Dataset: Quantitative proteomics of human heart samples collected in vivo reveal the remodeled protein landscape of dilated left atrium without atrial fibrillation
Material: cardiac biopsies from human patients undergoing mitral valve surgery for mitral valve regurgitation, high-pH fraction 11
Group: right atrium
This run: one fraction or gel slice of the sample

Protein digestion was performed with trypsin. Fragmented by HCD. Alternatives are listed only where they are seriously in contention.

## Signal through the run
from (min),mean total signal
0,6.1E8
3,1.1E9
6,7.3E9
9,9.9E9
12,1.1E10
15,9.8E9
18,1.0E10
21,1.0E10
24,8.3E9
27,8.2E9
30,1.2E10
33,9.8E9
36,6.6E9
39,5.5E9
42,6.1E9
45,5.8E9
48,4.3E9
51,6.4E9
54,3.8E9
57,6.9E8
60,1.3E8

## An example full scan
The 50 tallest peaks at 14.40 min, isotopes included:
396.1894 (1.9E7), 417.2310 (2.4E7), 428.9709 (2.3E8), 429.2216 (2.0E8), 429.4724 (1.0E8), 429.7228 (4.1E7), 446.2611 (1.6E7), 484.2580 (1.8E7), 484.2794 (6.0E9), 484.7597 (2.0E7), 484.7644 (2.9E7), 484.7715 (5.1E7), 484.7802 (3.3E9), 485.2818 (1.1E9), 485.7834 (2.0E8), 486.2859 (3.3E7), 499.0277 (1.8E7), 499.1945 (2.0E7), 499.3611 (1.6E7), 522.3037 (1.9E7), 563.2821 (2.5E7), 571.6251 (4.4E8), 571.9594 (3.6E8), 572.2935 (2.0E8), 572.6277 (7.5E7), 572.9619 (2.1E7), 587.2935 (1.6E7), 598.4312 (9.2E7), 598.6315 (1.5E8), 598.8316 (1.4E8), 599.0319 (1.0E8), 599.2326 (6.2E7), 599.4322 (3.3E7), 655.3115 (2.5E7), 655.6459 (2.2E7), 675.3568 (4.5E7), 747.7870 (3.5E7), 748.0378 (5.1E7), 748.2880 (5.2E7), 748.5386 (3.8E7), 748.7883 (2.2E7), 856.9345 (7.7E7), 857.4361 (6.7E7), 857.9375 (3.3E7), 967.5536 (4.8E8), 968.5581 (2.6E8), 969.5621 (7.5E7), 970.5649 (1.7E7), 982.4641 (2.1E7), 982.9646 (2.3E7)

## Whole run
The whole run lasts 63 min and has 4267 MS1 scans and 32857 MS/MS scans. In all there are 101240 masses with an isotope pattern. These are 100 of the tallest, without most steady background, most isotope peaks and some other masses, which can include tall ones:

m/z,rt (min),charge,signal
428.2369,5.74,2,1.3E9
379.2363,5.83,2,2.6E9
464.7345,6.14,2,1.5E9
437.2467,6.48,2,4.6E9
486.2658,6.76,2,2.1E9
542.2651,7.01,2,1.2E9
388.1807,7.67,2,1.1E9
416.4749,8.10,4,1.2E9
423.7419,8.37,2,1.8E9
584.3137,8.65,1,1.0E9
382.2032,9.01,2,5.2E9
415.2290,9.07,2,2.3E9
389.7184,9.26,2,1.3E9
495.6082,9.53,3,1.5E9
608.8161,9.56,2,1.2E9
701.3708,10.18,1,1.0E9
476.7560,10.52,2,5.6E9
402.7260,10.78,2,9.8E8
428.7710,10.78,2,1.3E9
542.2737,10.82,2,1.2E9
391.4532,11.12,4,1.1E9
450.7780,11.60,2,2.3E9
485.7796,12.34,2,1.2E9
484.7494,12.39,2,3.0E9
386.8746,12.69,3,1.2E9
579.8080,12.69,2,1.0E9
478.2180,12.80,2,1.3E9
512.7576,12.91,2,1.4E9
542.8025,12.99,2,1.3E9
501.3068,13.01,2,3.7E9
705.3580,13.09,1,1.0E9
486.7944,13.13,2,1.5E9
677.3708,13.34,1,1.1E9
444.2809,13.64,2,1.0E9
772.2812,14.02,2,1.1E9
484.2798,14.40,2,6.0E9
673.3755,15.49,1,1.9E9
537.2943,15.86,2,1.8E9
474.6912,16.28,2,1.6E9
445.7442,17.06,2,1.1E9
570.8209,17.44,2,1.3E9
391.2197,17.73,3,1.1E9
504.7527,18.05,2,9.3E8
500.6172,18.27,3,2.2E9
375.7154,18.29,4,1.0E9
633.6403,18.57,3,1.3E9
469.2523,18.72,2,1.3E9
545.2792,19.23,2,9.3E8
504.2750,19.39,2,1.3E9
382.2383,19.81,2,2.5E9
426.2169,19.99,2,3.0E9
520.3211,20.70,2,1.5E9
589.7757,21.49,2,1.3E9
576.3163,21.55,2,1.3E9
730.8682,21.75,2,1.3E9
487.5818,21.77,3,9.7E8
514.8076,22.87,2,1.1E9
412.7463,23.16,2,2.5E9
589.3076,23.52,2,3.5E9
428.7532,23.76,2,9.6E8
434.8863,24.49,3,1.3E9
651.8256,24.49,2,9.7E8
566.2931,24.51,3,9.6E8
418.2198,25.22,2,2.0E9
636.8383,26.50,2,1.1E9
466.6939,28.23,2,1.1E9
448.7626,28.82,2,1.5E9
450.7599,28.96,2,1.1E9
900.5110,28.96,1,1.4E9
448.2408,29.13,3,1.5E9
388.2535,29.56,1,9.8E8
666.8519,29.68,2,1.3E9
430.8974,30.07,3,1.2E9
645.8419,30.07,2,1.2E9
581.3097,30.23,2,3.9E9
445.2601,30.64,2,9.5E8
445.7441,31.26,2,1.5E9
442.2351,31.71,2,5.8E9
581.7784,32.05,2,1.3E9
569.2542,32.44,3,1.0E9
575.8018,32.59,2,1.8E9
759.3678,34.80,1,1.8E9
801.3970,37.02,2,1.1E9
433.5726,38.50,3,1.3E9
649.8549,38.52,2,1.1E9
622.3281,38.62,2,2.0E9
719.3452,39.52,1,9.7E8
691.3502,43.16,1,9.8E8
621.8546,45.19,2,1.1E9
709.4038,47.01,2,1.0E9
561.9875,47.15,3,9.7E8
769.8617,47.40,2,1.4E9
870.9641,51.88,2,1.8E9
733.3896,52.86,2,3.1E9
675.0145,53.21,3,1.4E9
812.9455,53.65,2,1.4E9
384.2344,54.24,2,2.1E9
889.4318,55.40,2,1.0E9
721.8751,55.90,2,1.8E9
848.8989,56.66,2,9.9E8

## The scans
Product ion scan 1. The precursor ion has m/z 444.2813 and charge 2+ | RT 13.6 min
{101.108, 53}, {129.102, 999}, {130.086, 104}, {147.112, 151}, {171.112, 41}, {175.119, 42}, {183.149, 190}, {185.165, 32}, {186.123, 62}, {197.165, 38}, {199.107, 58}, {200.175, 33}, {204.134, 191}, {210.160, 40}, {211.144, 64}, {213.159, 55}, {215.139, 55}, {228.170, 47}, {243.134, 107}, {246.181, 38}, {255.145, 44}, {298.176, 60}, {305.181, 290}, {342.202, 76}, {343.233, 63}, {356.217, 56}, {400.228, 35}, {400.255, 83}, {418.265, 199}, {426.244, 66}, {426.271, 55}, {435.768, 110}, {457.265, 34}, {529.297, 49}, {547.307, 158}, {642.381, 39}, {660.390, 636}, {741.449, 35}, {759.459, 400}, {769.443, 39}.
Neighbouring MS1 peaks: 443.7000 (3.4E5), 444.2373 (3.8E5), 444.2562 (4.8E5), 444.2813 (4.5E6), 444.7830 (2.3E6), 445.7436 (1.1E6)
Identified fragments: y1 +K = 147.112, y2 +G = 204.134, y3 +T = 305.181, y4 +L = 418.265, y5 +E = 547.307, y6 +L = 660.390, y7 +V = 759.459, b2 +KV = 228.170, b7 = 741.449, y1-H2O = 129.102, y1-NH3 = 130.086, y2-H2O = 186.123, y4-H2O = 400.255, y5-H2O = 529.297, y6-H2O = 642.381, b2-H2O = 210.160, b2-NH3 = 211.144, a1 = 101.108, a2 = 200.175, precursor-NH3^2 = 435.768, internal VL-CO = 185.165, internal VL = 213.159, internal LT = 215.139, internal LE = 243.134, internal VLE = 342.202, internal LEL = 356.217, internal LELT = 457.265
Proposed sequence: KVLELTGK
Match probability: 0.99
From: Glutamine amidotransferase-like class 1 domain-containing protein 3, mitochondrial (GATD3, P0DPI2)

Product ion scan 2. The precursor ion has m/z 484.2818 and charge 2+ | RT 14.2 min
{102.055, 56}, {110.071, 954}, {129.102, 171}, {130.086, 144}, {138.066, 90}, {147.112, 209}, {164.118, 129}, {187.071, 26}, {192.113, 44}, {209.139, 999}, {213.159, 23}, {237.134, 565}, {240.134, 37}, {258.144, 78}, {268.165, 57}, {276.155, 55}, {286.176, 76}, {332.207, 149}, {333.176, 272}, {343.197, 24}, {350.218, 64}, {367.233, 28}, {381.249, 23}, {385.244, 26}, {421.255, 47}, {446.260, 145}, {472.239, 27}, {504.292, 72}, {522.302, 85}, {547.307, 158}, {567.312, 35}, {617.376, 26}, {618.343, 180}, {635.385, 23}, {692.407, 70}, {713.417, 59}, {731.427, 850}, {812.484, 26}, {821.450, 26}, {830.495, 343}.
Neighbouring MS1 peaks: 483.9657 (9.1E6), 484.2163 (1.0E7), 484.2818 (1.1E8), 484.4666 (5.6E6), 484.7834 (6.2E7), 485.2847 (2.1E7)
Identified fragments: y1 +K = 147.112, y2 +E = 276.155, y3 +G = 333.176, y4 +L = 446.260, y5 +T = 547.307, y6 +A = 618.343, y7 +L = 731.427, y8 +V = 830.495, b2 +HV = 237.134, b3 +L = 350.218, b4 +A = 421.255, b5 +T = 522.302, b6 +L = 635.385, b7 +G = 692.407, b8 +E = 821.450, y1-H2O = 129.102, y1-NH3 = 130.086, y2-H2O = 258.144, y7-H2O = 713.417, y8-H2O = 812.484, b3-H2O = 332.207, b5-H2O = 504.292, b6-H2O = 617.376, a2 = 209.139, internal GE = 187.071, internal VL = 213.159, internal LAT-H2O = 268.165, internal LAT = 286.176, internal ATLG = 343.197, internal VLAT = 385.244, E immonium = 102.055, H immonium = 110.071
Proposed sequence: HVLATLGEK
Match probability: 0.99
From: Myosin light chain 4 (MYL4, P12829) (or a close relative)

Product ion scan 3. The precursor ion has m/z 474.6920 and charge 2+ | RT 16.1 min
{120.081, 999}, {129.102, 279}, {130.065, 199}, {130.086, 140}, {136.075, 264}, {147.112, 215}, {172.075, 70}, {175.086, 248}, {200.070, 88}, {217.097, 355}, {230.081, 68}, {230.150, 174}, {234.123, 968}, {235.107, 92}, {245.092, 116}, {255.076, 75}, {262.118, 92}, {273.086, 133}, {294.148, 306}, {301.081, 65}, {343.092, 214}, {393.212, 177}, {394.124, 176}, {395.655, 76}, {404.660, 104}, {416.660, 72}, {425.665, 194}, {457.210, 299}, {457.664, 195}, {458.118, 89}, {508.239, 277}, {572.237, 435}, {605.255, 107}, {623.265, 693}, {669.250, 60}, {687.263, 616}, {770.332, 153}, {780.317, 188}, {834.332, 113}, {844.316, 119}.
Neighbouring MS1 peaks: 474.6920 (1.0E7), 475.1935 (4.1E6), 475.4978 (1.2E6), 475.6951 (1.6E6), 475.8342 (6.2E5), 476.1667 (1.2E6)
Identified fragments: y1 +K = 147.112, y2 +M[Oxidation] = 294.148, y3 +Y = 457.210, y4 +D = 572.237, y5 +D = 687.263, y6 +F = 834.332, b2 +NF = 262.118, y1-H2O = 129.102, y1-NH3 = 130.086, y2-CH4SO = 230.150, y3-CH4SO = 393.212, y4-CH4SO = 508.239, y5-CH4SO = 623.265, y5-H2O = 669.250, y6-CH4SO = 770.332, b2-NH3 = 245.092, a2 = 234.123, internal DDY = 394.124, F immonium = 120.081, Y immonium = 136.075
Proposed sequence: NFDDYM[Oxidation]K
Match probability: 0.99
From: Fatty acid-binding protein, heart (FABP3, P05413) (or a close relative)

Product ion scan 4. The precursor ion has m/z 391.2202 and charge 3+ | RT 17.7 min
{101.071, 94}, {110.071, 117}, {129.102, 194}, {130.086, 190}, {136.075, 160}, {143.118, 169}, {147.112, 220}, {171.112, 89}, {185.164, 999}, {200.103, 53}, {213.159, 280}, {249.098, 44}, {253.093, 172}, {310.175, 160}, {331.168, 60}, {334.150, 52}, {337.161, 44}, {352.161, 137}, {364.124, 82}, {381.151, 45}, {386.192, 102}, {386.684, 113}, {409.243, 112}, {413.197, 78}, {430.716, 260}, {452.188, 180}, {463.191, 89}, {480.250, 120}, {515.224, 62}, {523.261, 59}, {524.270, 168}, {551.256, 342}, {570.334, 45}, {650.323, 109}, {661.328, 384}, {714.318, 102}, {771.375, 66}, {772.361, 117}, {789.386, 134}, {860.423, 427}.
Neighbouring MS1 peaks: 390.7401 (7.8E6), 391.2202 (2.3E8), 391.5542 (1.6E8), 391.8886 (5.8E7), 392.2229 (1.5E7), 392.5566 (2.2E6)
Identified fragments: y1 +K = 147.112, y2 +Y = 310.175, y3 +V = 409.243, y4 +D = 524.270, y5 +H = 661.328, y5^2 = 331.168, y6 +Q = 789.386, y7 +A = 860.423, y7^2 = 430.716, y8^2 +V = 480.250, b2 +VL = 213.159, y1-H2O = 129.102, y1-NH3 = 130.086, y6-H2O = 771.375, y6-NH3 = 772.361, y6-H2O^2 = 386.192, y6-NH3^2 = 386.684, a2 = 185.164, internal VA-CO = 143.118, internal VA = 171.112, internal AQ = 200.103, internal HD = 253.093, internal AQH = 337.161, internal HDV = 352.161, internal QHD = 381.151, internal AQHD = 452.188, internal HDVY = 515.224, Q immonium = 101.071, H immonium = 110.071, Y immonium = 136.075
Proposed sequence: VLVAQHDVYK
Match probability: 0.99
From: Electron transfer flavoprotein subunit alpha, mitochondrial (ETFA, P13804)

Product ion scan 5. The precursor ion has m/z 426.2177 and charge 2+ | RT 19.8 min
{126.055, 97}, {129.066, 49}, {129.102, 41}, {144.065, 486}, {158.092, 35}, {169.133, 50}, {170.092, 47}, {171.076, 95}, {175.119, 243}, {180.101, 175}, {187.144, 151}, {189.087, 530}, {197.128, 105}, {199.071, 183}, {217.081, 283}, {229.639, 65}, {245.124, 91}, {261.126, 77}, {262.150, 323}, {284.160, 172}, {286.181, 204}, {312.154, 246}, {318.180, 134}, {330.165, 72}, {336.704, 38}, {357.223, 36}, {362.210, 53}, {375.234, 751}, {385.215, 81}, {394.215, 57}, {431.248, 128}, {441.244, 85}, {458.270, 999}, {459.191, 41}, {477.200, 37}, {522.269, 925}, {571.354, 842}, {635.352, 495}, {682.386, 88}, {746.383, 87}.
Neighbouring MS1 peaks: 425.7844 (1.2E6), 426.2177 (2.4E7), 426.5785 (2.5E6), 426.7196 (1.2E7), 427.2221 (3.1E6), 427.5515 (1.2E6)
Identified fragments: y1 +R = 175.119, y2 +S = 262.150, y3 +I = 375.234, y4 +M[Oxidation] = 522.269, y5 +L = 635.352, y5^2 = 318.180, b2 +DT = 217.081, b3 +L = 330.165, b4 +M[Oxidation] = 477.200, y1-NH3 = 158.092, y2-NH3 = 245.124, y3-H2O = 357.223, y4-CH4SO = 458.270, y5-CH4SO = 571.354, y5-CH4SO^2 = 286.181, b2-H2O = 199.071, b3-H2O = 312.154, b4-H2O = 459.191, a2 = 189.087, precursor-CH4SO^2 = 394.215, internal LM[Oxidation] = 261.126
Proposed sequence: DTLM[Oxidation]ISR
Match probability: 0.99
From: Immunoglobulin heavy constant gamma 2 (IGHG2, P01859) (or a close relative)

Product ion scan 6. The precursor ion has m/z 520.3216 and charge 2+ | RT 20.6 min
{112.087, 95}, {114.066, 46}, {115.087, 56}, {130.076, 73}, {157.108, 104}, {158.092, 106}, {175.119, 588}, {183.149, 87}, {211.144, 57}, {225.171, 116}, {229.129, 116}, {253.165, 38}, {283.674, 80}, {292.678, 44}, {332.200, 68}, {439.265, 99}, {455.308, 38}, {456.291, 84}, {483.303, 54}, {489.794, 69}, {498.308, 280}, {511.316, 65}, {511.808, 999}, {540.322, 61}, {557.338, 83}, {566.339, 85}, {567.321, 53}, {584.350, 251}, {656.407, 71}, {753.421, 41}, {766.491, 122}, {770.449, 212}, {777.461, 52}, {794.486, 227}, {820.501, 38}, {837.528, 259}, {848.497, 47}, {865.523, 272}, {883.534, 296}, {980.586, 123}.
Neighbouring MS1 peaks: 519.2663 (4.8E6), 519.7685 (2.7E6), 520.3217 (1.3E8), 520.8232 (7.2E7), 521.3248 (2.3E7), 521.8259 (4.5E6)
Identified fragments: y1 +R = 175.119, y4 +PLA = 456.291, y5 +T = 557.338, y6 +V = 656.407, y7 +N = 770.449, y8 +L = 883.534, b4 = 483.303, b5 +T = 584.350, b5^2 = 292.678, b7 +PL = 794.486, b8 +A = 865.523, y1-H2O = 157.108, y1-NH3 = 158.092, y2-NH3 = 229.129, y4-NH3 = 439.265, y7-NH3 = 753.421, b2-NH3 = 253.165, b5-H2O = 566.339, b5-NH3 = 567.321, b5-H2O^2 = 283.674, b6-H2O^2 = 332.200, b7-NH3 = 777.461, b8-NH3 = 848.497, a4 = 455.308, a7 = 766.491, a8 = 837.528, precursor-H2O^2 = 511.316, precursor-NH3^2 = 511.808, internal PL-CO = 183.149, internal PL = 211.144, R-NH3 immonium = 112.087
Proposed sequence: RLNVTPLAR
Match probability: 0.99
From: Acetyl-CoA acetyltransferase, mitochondrial (ACAT1, P24752)

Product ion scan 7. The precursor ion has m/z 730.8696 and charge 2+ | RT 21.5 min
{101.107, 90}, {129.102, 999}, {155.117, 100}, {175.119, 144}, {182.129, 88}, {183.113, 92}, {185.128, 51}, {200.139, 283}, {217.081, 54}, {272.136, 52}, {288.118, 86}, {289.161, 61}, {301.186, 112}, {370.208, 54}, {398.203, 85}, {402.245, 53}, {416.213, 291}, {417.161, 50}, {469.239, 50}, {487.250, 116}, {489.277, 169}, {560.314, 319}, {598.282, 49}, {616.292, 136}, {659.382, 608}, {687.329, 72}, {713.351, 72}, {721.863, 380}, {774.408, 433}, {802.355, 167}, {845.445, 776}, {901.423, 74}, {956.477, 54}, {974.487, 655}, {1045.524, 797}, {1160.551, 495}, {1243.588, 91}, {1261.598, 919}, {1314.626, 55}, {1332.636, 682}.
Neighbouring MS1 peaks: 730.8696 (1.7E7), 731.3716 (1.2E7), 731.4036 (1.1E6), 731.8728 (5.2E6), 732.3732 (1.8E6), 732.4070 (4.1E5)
Identified fragments: y1 +R = 175.119, y2 +N = 289.161, y3 +L = 402.245, y4 +S = 489.277, y5 +A = 560.314, y6 +V = 659.382, y7 +D = 774.408, y8 +A = 845.445, y9 +E = 974.487, y10 +A = 1045.524, y11 +D = 1160.551, y12 +T = 1261.598, y13 +A = 1332.636, b2 +KA = 200.139, b3 +T = 301.186, b4 +D = 416.213, b5 +A = 487.250, b6 +E = 616.292, b7 +A = 687.329, b8 +D = 802.355, b9 +V = 901.423, y2-NH3 = 272.136, y9-H2O = 956.477, y12-H2O = 1243.588, y13-H2O = 1314.626, b2-H2O = 182.129, b2-NH3 = 183.113, b4-H2O = 398.203, b5-H2O = 469.239, b6-H2O = 598.282, a1 = 101.107, precursor-H2O^2 = 721.863, internal TD = 217.081, internal ATD = 288.118, internal TDAE = 417.161
Proposed sequence: KATDAEADVASLNR
Match probability: 0.99
From: Tropomyosin alpha-1 chain (TPM1, P09493) (or a close relative)

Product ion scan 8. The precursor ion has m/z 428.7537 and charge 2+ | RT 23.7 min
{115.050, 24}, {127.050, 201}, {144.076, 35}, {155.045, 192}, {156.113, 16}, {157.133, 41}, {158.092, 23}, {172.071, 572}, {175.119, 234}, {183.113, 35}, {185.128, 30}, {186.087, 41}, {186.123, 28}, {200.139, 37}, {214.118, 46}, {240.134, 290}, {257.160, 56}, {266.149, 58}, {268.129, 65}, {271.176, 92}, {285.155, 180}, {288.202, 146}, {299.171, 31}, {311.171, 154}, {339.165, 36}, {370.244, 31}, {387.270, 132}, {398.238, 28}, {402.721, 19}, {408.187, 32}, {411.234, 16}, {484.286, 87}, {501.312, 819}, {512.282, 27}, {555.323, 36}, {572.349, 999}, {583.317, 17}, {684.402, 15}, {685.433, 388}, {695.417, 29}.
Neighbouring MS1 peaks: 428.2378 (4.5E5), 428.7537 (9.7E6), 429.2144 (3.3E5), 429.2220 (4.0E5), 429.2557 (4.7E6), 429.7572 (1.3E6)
Identified fragments: y1 +R = 175.119, y2 +I = 288.202, y3 +V = 387.270, y4 +N = 501.312, y5 +A = 572.349, y6 +L = 685.433, b2 +GN = 172.071, b3 +L = 285.155, y1-NH3 = 158.092, y2-NH3 = 271.176, y3-NH3 = 370.244, y4-NH3 = 484.286, y5-NH3 = 555.323, b2-NH3 = 155.045, b3-NH3 = 268.129, b4-NH3 = 339.165, a2 = 144.076, a3 = 257.160, internal LA-CO = 157.133, internal LA = 185.128, internal AN = 186.087, internal NV-CO = 186.123, internal NV = 214.118, internal NLA = 299.171, internal LANV = 398.238
Proposed sequence: GNLANVIR
Match probability: 0.99
From: ADP/ATP translocase 1 (SLC25A4, P12235) (or a close relative)

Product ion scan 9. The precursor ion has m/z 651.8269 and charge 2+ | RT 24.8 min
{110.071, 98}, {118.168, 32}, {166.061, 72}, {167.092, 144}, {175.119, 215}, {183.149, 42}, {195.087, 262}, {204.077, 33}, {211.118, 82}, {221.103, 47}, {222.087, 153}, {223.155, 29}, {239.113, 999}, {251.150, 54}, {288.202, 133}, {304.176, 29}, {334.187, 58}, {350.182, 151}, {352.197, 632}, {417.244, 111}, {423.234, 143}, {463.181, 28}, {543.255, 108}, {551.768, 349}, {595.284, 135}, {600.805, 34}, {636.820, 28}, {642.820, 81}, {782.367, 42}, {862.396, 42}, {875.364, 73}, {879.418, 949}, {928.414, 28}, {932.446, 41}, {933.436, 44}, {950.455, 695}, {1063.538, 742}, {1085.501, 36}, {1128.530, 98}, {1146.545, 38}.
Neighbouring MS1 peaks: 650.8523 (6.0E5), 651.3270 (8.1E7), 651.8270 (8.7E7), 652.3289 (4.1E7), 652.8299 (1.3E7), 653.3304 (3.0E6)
Identified fragments: y1 +R = 175.119, y2 +L = 288.202, y3 +E = 417.244, y6 +YSD = 782.367, y7 +P = 879.418, y8 +A = 950.455, y9 +L = 1063.538, y10^2 +H = 600.805, b2 +TH = 239.113, b3 +L = 352.197, b4 +A = 423.234, y7-NH3 = 862.396, y8-H2O = 932.446, y8-NH3 = 933.436, b2-H2O = 221.103, b3-H2O = 334.187, a2 = 211.118, internal HL-CO = 223.155, internal HL = 251.150, internal PYSD = 463.181, H immonium = 110.071
Proposed sequence: THLAPYSDELR via the M+1 peak
Match probability: 0.90
From: Apolipoprotein A-I (APOA1, P02647)

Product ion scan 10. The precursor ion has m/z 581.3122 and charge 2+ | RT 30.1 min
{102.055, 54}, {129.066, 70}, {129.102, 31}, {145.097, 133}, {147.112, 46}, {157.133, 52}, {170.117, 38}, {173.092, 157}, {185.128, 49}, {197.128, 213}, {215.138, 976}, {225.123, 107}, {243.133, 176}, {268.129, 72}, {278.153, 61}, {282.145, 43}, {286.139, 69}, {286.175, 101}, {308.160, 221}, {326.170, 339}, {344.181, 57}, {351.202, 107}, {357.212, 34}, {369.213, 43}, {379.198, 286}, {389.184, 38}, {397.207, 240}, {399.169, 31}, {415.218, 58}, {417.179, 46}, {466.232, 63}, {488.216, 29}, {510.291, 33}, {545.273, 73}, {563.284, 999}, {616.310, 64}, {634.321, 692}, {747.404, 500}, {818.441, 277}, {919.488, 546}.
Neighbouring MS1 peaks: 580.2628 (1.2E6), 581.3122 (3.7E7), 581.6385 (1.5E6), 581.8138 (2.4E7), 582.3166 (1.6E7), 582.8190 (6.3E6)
Identified fragments: y1 +K = 147.112, y2 +M = 278.153, y3 +T = 379.198, y4 +S = 466.232, y5 +P = 563.284, y5^2 = 282.145, y6 +A = 634.321, y7 +L = 747.404, y8 +A = 818.441, y9 +T = 919.488, b2 +EI = 243.133, b3 +T = 344.181, b4 +A = 415.218, y1-H2O = 129.102, y5-H2O = 545.273, y6-H2O = 616.310, b2-H2O = 225.123, b3-H2O = 326.170, b4-H2O = 397.207, b5-H2O = 510.291, a1 = 102.055, a2 = 215.138, internal TA-CO = 145.097, internal AL-CO = 157.133, internal TA = 173.092, internal AL = 185.128, internal PST-H2O = 268.129, internal PST = 286.139, internal ITA = 286.175, internal TALA = 357.212, internal LAPS = 369.213, internal PSTM = 417.179
Proposed sequence: EITALAPSTMK
Match probability: 0.99
From: Actin, alpha cardiac muscle 1 (ACTC1, P68032) (or a close relative)

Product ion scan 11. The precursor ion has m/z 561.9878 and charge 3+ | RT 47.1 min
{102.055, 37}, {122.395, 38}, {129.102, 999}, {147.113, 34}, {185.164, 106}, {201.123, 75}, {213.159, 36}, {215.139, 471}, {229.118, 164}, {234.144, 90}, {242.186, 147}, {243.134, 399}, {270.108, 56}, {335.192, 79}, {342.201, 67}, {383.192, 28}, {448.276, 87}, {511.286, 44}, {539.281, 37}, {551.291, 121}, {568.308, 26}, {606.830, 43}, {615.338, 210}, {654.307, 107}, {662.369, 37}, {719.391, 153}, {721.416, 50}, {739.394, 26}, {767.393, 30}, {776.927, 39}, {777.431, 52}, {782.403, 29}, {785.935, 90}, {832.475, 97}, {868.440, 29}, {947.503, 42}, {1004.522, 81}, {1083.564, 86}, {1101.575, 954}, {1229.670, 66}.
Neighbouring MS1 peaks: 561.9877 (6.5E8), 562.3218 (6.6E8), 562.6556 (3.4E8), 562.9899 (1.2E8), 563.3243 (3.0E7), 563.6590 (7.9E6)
Identified fragments: y1 +K = 147.113, y2 +S = 234.144, y3 +T = 335.192, y4 +L = 448.276, y6 +VD = 662.369, y7 +G = 719.391, y8 +L = 832.475, y9 +D = 947.503, y10 +G = 1004.522, y11 +P = 1101.575, y11^2 = 551.291, y12 +K = 1229.670, y12^2 = 615.338, y14^2 +VI = 721.416, y15^2 +E = 785.935, b2 +IE = 243.134, b3 +V = 342.201, y1-H2O = 129.102, y11-H2O = 1083.564, y12-NH3^2 = 606.830, y15-H2O^2 = 776.927, a2 = 215.139, internal VI-CO = 185.164, internal EV-CO = 201.123, internal VI = 213.159, internal EV = 229.118, internal IK = 242.186, internal PGD = 270.108, internal PGDL = 383.192, internal PGDLGV = 539.281, E immonium = 102.055, y15-H2O^2 13C = 777.431
Proposed sequence: IEVIKPGDLGVDLTSK
Match probability: 0.99
From: Electron transfer flavoprotein subunit beta (ETFB, P38117)

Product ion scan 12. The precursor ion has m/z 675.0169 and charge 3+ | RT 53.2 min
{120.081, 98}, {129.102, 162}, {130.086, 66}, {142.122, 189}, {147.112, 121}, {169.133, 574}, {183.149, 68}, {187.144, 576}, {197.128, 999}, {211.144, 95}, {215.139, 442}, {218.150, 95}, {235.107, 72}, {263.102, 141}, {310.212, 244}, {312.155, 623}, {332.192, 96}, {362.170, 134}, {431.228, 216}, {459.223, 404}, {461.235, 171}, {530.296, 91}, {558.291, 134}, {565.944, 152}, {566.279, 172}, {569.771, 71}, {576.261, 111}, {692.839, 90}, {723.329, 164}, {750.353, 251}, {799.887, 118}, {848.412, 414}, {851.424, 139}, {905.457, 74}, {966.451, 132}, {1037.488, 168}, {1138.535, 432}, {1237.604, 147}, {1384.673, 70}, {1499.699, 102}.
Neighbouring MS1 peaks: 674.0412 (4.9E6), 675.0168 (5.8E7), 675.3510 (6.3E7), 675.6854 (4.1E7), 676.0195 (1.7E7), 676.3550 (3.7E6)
Identified fragments: y1 +K = 147.112, y2 +A = 218.150, y3 +N = 332.192, y4 +E = 461.235, y5 +D = 576.261, y6 +F = 723.329, y6^2 = 362.170, y7 +K = 851.424, y8 +D = 966.451, y9 +A = 1037.488, y10 +T = 1138.535, y10^2 = 569.771, y11 +V = 1237.604, y12 +F = 1384.673, y12^2 = 692.839, y13 +D = 1499.699, y13^2 = 750.353, y14^2 +V = 799.887, y15^2 +P = 848.412, y15^3 = 565.944, b2 +IT = 215.139, y1-H2O = 129.102, y1-NH3 = 130.086, b2-H2O = 197.128, b3-H2O = 310.212, a2 = 187.144, internal LP-CO = 183.149, internal LP = 211.144, internal DF-CO = 235.107, internal DF = 263.102, internal PVD = 312.155, internal PVDF = 459.223, internal PVDFV = 558.291, F immonium = 120.081, y15^3 13C = 566.279
Proposed sequence: ITLPVDFVTADKFDENAK
Match probability: 0.99
From: Phosphoglycerate kinase 1 (PGK1, P00558)

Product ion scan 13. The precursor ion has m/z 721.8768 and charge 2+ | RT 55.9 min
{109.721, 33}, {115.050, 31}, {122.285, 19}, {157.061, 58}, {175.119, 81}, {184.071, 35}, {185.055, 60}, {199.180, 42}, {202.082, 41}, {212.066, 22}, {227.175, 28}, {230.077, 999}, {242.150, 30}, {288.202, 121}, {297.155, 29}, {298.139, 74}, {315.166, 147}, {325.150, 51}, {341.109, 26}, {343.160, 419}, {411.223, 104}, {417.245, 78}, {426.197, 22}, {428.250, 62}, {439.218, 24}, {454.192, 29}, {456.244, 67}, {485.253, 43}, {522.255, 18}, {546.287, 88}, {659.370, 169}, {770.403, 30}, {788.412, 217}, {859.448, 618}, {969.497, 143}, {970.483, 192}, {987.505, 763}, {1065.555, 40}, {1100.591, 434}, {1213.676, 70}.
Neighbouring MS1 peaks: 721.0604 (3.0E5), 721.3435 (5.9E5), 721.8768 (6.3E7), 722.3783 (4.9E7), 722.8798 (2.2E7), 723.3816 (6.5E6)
Identified fragments: y1 +R = 175.119, y2 +L = 288.202, y3 +E = 417.245, y4 +E = 546.287, y5 +L = 659.370, y6 +E = 788.412, y7 +A = 859.448, y8 +Q = 987.505, y9 +L = 1100.591, y10 +L = 1213.676, b2 +NN[Deamidated] = 230.077, b3 +L = 343.160, b4 +L = 456.244, y6-H2O = 770.403, y8-H2O = 969.497, y8-NH3 = 970.483, y8-H2O^2 = 485.253, b2-H2O = 212.066, b3-H2O = 325.150, b4-NH3 = 439.218, a2 = 202.082, a3 = 315.166, a4 = 428.250, internal LL-CO = 199.180, internal LL = 227.175, internal LQ = 242.150
Proposed sequence: NN[Deamidated]LLQAELEELR
Match probability: 0.85
Runners-up: N[Deamidated]NLLQAELEELR - 0.15
The site of the modification is ambiguous.
From: Myosin-6 (MYH6, P13533) (or a close relative)

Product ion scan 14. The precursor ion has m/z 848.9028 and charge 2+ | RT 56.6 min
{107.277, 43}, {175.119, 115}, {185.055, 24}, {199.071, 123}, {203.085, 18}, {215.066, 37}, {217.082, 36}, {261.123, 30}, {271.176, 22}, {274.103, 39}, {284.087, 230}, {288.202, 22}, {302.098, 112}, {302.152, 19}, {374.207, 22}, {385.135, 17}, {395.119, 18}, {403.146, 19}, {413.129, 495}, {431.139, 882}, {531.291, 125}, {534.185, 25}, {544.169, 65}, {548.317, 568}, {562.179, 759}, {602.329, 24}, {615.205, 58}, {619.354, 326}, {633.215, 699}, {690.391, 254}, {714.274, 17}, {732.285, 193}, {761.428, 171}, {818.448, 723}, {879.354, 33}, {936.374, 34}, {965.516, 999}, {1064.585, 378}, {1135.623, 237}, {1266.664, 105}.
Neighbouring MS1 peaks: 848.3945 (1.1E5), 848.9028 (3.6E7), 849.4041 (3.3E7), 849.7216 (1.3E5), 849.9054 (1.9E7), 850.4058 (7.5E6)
Identified fragments: y1 +R = 175.119, y2 +L = 288.202, y4 +PY = 548.317, y5 +A = 619.354, y6 +A = 690.391, y7 +A = 761.428, y8 +G = 818.448, y9 +F = 965.516, y10 +V = 1064.585, y11 +A = 1135.623, y12 +M = 1266.664, b2 +[Acetyl]-GD = 215.066, b3 +S = 302.098, b4 +E = 431.139, b5 +M = 562.179, b6 +A = 633.215, b7 +V = 732.285, b8 +F = 879.354, b9 +G = 936.374, y2-NH3 = 271.176, y4-NH3 = 531.291, y5-NH3 = 602.329, b3-H2O = 284.087, b4-H2O = 413.129, b5-H2O = 544.169, b6-H2O = 615.205, b7-H2O = 714.274, a3 = 274.103, a4 = 403.146, a5 = 534.185, internal SE-H2O = 199.071, internal MA = 203.085, internal SE = 217.082, internal PY = 261.123, internal MAV = 302.152, internal PYL = 374.207
Proposed sequence: [Acetyl]-GDSEMAVFGAAAPYLR
Match probability: 0.99
From: Myosin-7 (MYH7, P12883)

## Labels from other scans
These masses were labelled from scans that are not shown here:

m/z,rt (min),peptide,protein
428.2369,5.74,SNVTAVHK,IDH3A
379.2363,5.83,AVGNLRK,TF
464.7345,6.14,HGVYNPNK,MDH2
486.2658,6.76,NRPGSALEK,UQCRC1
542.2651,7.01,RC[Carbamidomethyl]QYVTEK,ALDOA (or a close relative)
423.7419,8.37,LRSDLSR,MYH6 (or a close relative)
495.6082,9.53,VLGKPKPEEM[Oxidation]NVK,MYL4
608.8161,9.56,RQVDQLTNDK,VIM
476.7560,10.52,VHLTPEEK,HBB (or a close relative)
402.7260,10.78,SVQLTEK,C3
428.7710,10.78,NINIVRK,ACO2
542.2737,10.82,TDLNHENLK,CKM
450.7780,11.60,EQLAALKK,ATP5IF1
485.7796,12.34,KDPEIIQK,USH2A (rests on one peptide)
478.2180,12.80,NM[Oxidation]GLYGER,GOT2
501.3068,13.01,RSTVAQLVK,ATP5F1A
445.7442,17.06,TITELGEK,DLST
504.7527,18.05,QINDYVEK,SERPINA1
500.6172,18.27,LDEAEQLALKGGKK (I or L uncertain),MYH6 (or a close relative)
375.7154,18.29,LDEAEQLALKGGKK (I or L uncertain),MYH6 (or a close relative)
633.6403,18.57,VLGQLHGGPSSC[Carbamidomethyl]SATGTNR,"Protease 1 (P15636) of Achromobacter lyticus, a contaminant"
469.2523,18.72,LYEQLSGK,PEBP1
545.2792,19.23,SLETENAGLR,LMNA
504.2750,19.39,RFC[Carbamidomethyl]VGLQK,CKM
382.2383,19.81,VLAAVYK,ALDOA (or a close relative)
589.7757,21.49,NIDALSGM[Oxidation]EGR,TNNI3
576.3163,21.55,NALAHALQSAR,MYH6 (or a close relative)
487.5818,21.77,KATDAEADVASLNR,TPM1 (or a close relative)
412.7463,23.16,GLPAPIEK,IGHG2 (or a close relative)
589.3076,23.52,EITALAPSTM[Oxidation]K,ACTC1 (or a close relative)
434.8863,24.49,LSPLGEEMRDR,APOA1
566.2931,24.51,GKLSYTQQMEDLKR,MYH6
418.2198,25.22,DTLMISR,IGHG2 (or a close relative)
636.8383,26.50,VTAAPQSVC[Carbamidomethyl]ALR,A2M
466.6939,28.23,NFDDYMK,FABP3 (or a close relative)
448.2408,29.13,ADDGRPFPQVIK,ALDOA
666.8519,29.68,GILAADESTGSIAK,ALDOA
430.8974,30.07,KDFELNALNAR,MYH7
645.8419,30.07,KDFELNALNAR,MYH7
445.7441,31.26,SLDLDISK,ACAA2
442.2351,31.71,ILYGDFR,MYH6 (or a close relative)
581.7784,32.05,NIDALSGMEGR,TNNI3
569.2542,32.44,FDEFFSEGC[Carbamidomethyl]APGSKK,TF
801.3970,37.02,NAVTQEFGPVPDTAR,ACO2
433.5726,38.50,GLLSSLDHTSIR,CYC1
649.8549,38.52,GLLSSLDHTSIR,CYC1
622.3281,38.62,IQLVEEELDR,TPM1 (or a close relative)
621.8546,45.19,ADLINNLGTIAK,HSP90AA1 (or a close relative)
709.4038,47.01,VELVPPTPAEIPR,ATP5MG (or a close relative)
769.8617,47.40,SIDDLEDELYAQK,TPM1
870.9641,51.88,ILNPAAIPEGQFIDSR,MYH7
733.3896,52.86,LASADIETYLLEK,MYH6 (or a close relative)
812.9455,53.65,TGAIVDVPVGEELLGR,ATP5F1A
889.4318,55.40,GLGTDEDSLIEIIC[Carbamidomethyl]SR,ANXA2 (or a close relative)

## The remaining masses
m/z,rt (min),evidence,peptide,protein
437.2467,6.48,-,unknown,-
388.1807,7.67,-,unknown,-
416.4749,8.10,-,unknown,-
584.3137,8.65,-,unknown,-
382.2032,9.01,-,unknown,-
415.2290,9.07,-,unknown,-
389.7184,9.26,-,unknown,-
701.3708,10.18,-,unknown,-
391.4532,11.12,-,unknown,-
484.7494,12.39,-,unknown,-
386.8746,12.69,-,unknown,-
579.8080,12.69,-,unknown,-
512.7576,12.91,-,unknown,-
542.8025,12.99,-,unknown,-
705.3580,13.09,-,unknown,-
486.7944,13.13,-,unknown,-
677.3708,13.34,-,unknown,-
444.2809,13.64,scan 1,KVLELTGK,GATD3
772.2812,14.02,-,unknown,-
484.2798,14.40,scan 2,HVLATLGEK,MYL4 (or a close relative)
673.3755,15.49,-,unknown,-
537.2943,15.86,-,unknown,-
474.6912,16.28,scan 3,NFDDYM[Oxidation]K,FABP3 (or a close relative)
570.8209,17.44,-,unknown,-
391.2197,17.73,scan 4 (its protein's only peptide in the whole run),VLVAQHDVYK,ETFA (rests on one peptide)
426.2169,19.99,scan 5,DTLM[Oxidation]ISR,IGHG2 (or a close relative)
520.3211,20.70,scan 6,RLNVTPLAR,ACAT1
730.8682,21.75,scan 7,KATDAEADVASLNR,TPM1 (or a close relative)
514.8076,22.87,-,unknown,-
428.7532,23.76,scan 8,GNLANVIR,SLC25A4 (or a close relative)
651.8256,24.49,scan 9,THLAPYSDELR via the M+1 peak,APOA1
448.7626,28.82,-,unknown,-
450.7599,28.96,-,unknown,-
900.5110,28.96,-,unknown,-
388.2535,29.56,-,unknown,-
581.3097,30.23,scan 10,EITALAPSTMK,ACTC1 (or a close relative)
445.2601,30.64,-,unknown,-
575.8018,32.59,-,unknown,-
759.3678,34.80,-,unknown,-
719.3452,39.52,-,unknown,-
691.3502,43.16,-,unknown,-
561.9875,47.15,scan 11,IEVIKPGDLGVDLTSK,ETFB
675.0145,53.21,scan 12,ITLPVDFVTADKFDENAK,PGK1
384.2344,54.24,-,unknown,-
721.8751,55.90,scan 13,NN[Deamidated]LLQAELEELR (site uncertain),MYH6 (or a close relative)
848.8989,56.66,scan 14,[Acetyl]-GDSEMAVFGAAAPYLR,MYH7

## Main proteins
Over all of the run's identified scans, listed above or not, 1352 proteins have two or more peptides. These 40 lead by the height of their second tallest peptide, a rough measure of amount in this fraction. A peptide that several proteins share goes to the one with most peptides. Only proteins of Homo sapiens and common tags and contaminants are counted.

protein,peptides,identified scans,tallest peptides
"Myosin-6 (MYH6, P13533)",144,636,5.8E9 3.1E9 2.2E9
"Albumin (ALB, P02768)",73,252,5.5E9 2.8E9 1.4E9
"Immunoglobulin heavy constant gamma 2 (IGHG2, P01859)",13,39,3.0E9 2.5E9 5.4E7
"Actin, alpha cardiac muscle 1 (ACTC1, P68032) (or a close relative)",29,169,3.9E9 2.4E9 8.0E8
"Fructose-bisphosphate aldolase A (ALDOA, P04075)",19,49,2.5E9 2.1E9 1.5E9
"Myosin light chain 4 (MYL4, P12829)",13,94,6.0E9 1.5E9 1.1E9
"Tropomyosin alpha-1 chain (TPM1, P09493)",26,102,2.0E9 1.4E9 1.3E9
"ATP synthase F(1) complex subunit alpha, mitochondrial (ATP5F1A, P25705)",24,71,3.7E9 1.4E9 7.9E8
"Serotransferrin (TF, P02787)",31,123,2.6E9 1.3E9 1.2E9
"Phosphatidylethanolamine-binding protein 1 (PEBP1, P30086)",6,19,1.7E9 1.3E9 3.3E8
"Myosin-7 (MYH7, P12883)",37,90,1.8E9 1.2E9 1.2E9
"Creatine kinase M-type (CKM, P06732)",20,67,1.3E9 1.2E9 9.1E8
"Aconitate hydratase, mitochondrial (ACO2, Q99798)",18,69,1.3E9 1.1E9 5.6E8
"Vimentin (VIM, P08670)",21,47,1.2E9 1.0E9 1.2E8
"Apolipoprotein A-I (APOA1, P02647)",15,61,1.3E9 8.3E8 3.9E8
"NAD(P) transhydrogenase, mitochondrial (NNT, Q13423)",15,29,8.3E8 8.1E8 3.5E8
"ADP/ATP translocase 1 (SLC25A4, P12235)",13,36,9.6E8 7.5E8 1.1E8
"Heat shock protein HSP 90-alpha (HSP90AA1, P07900) (or a close relative)",6,16,1.1E9 7.5E8 6.3E7
"Desmin (DES, P17661)",14,31,9.2E8 7.1E8 5.3E8
"Heat shock cognate 71 kDa protein (HSPA8, P11142)",15,21,7.3E8 6.9E8 3.2E8
"Stress-70 protein, mitochondrial (HSPA9, P38646)",14,27,7.0E8 6.7E8 3.5E8
"Complement C3 (C3, P01024)",26,50,9.8E8 6.6E8 3.7E8
"Electron transfer flavoprotein subunit beta (ETFB, P38117)",8,23,9.7E8 6.5E8 1.3E8
"ATP synthase F(1) complex subunit beta, mitochondrial (ATP5F1B, P06576)",13,42,6.5E8 6.4E8 2.0E8
"Cofilin-1 (CFL1, P23528)",6,20,8.4E8 6.3E8 1.3E8
"Hexokinase-1 (HK1, P19367)",18,27,6.7E8 6.2E8 3.7E8
"Fatty acid-binding protein, heart (FABP3, P05413)",7,39,1.6E9 5.9E8 6.9E7
"Alpha-1-antitrypsin (SERPINA1, P01009)",17,29,9.3E8 5.8E8 2.1E8
"Sarcoplasmic/endoplasmic reticulum calcium ATPase 2 (ATP2A2, P16615)",19,47,6.1E8 5.7E8 5.2E8
"Malate dehydrogenase, cytoplasmic (MDH1, P40925)",9,16,7.0E8 5.7E8 5.3E7
"Vinculin (VCL, P18206)",22,35,5.9E8 5.6E8 2.5E8
"Protease 1 (P15636, Achromobacter lyticus), a common contaminant",15,46,1.3E9 5.5E8 4.8E8
"Phosphoglycerate kinase 1 (PGK1, P00558)",11,66,1.4E9 5.3E8 5.0E8
"Filamin-A (FLNA, P21333)",34,53,5.5E8 5.3E8 1.3E8
"Glutamine amidotransferase-like class 1 domain-containing protein 3, mitochondrial (GATD3, P0DPI2)",3,4,1.0E9 5.3E8 2.5E7
"Malate dehydrogenase, mitochondrial (MDH2, P40926)",12,29,1.5E9 5.2E8 2.9E8
"Annexin A2 (ANXA2, P07355)",13,32,1.0E9 4.9E8 2.5E8
"Alpha-crystallin B chain (CRYAB, P02511)",11,56,8.6E8 4.8E8 1.6E8
"Cysteine and glycine-rich protein 3 (CSRP3, P50461)",10,35,6.7E8 4.8E8 4.7E8
"Prelamin-A/C (LMNA, P02545)",19,36,9.3E8 4.6E8 3.0E8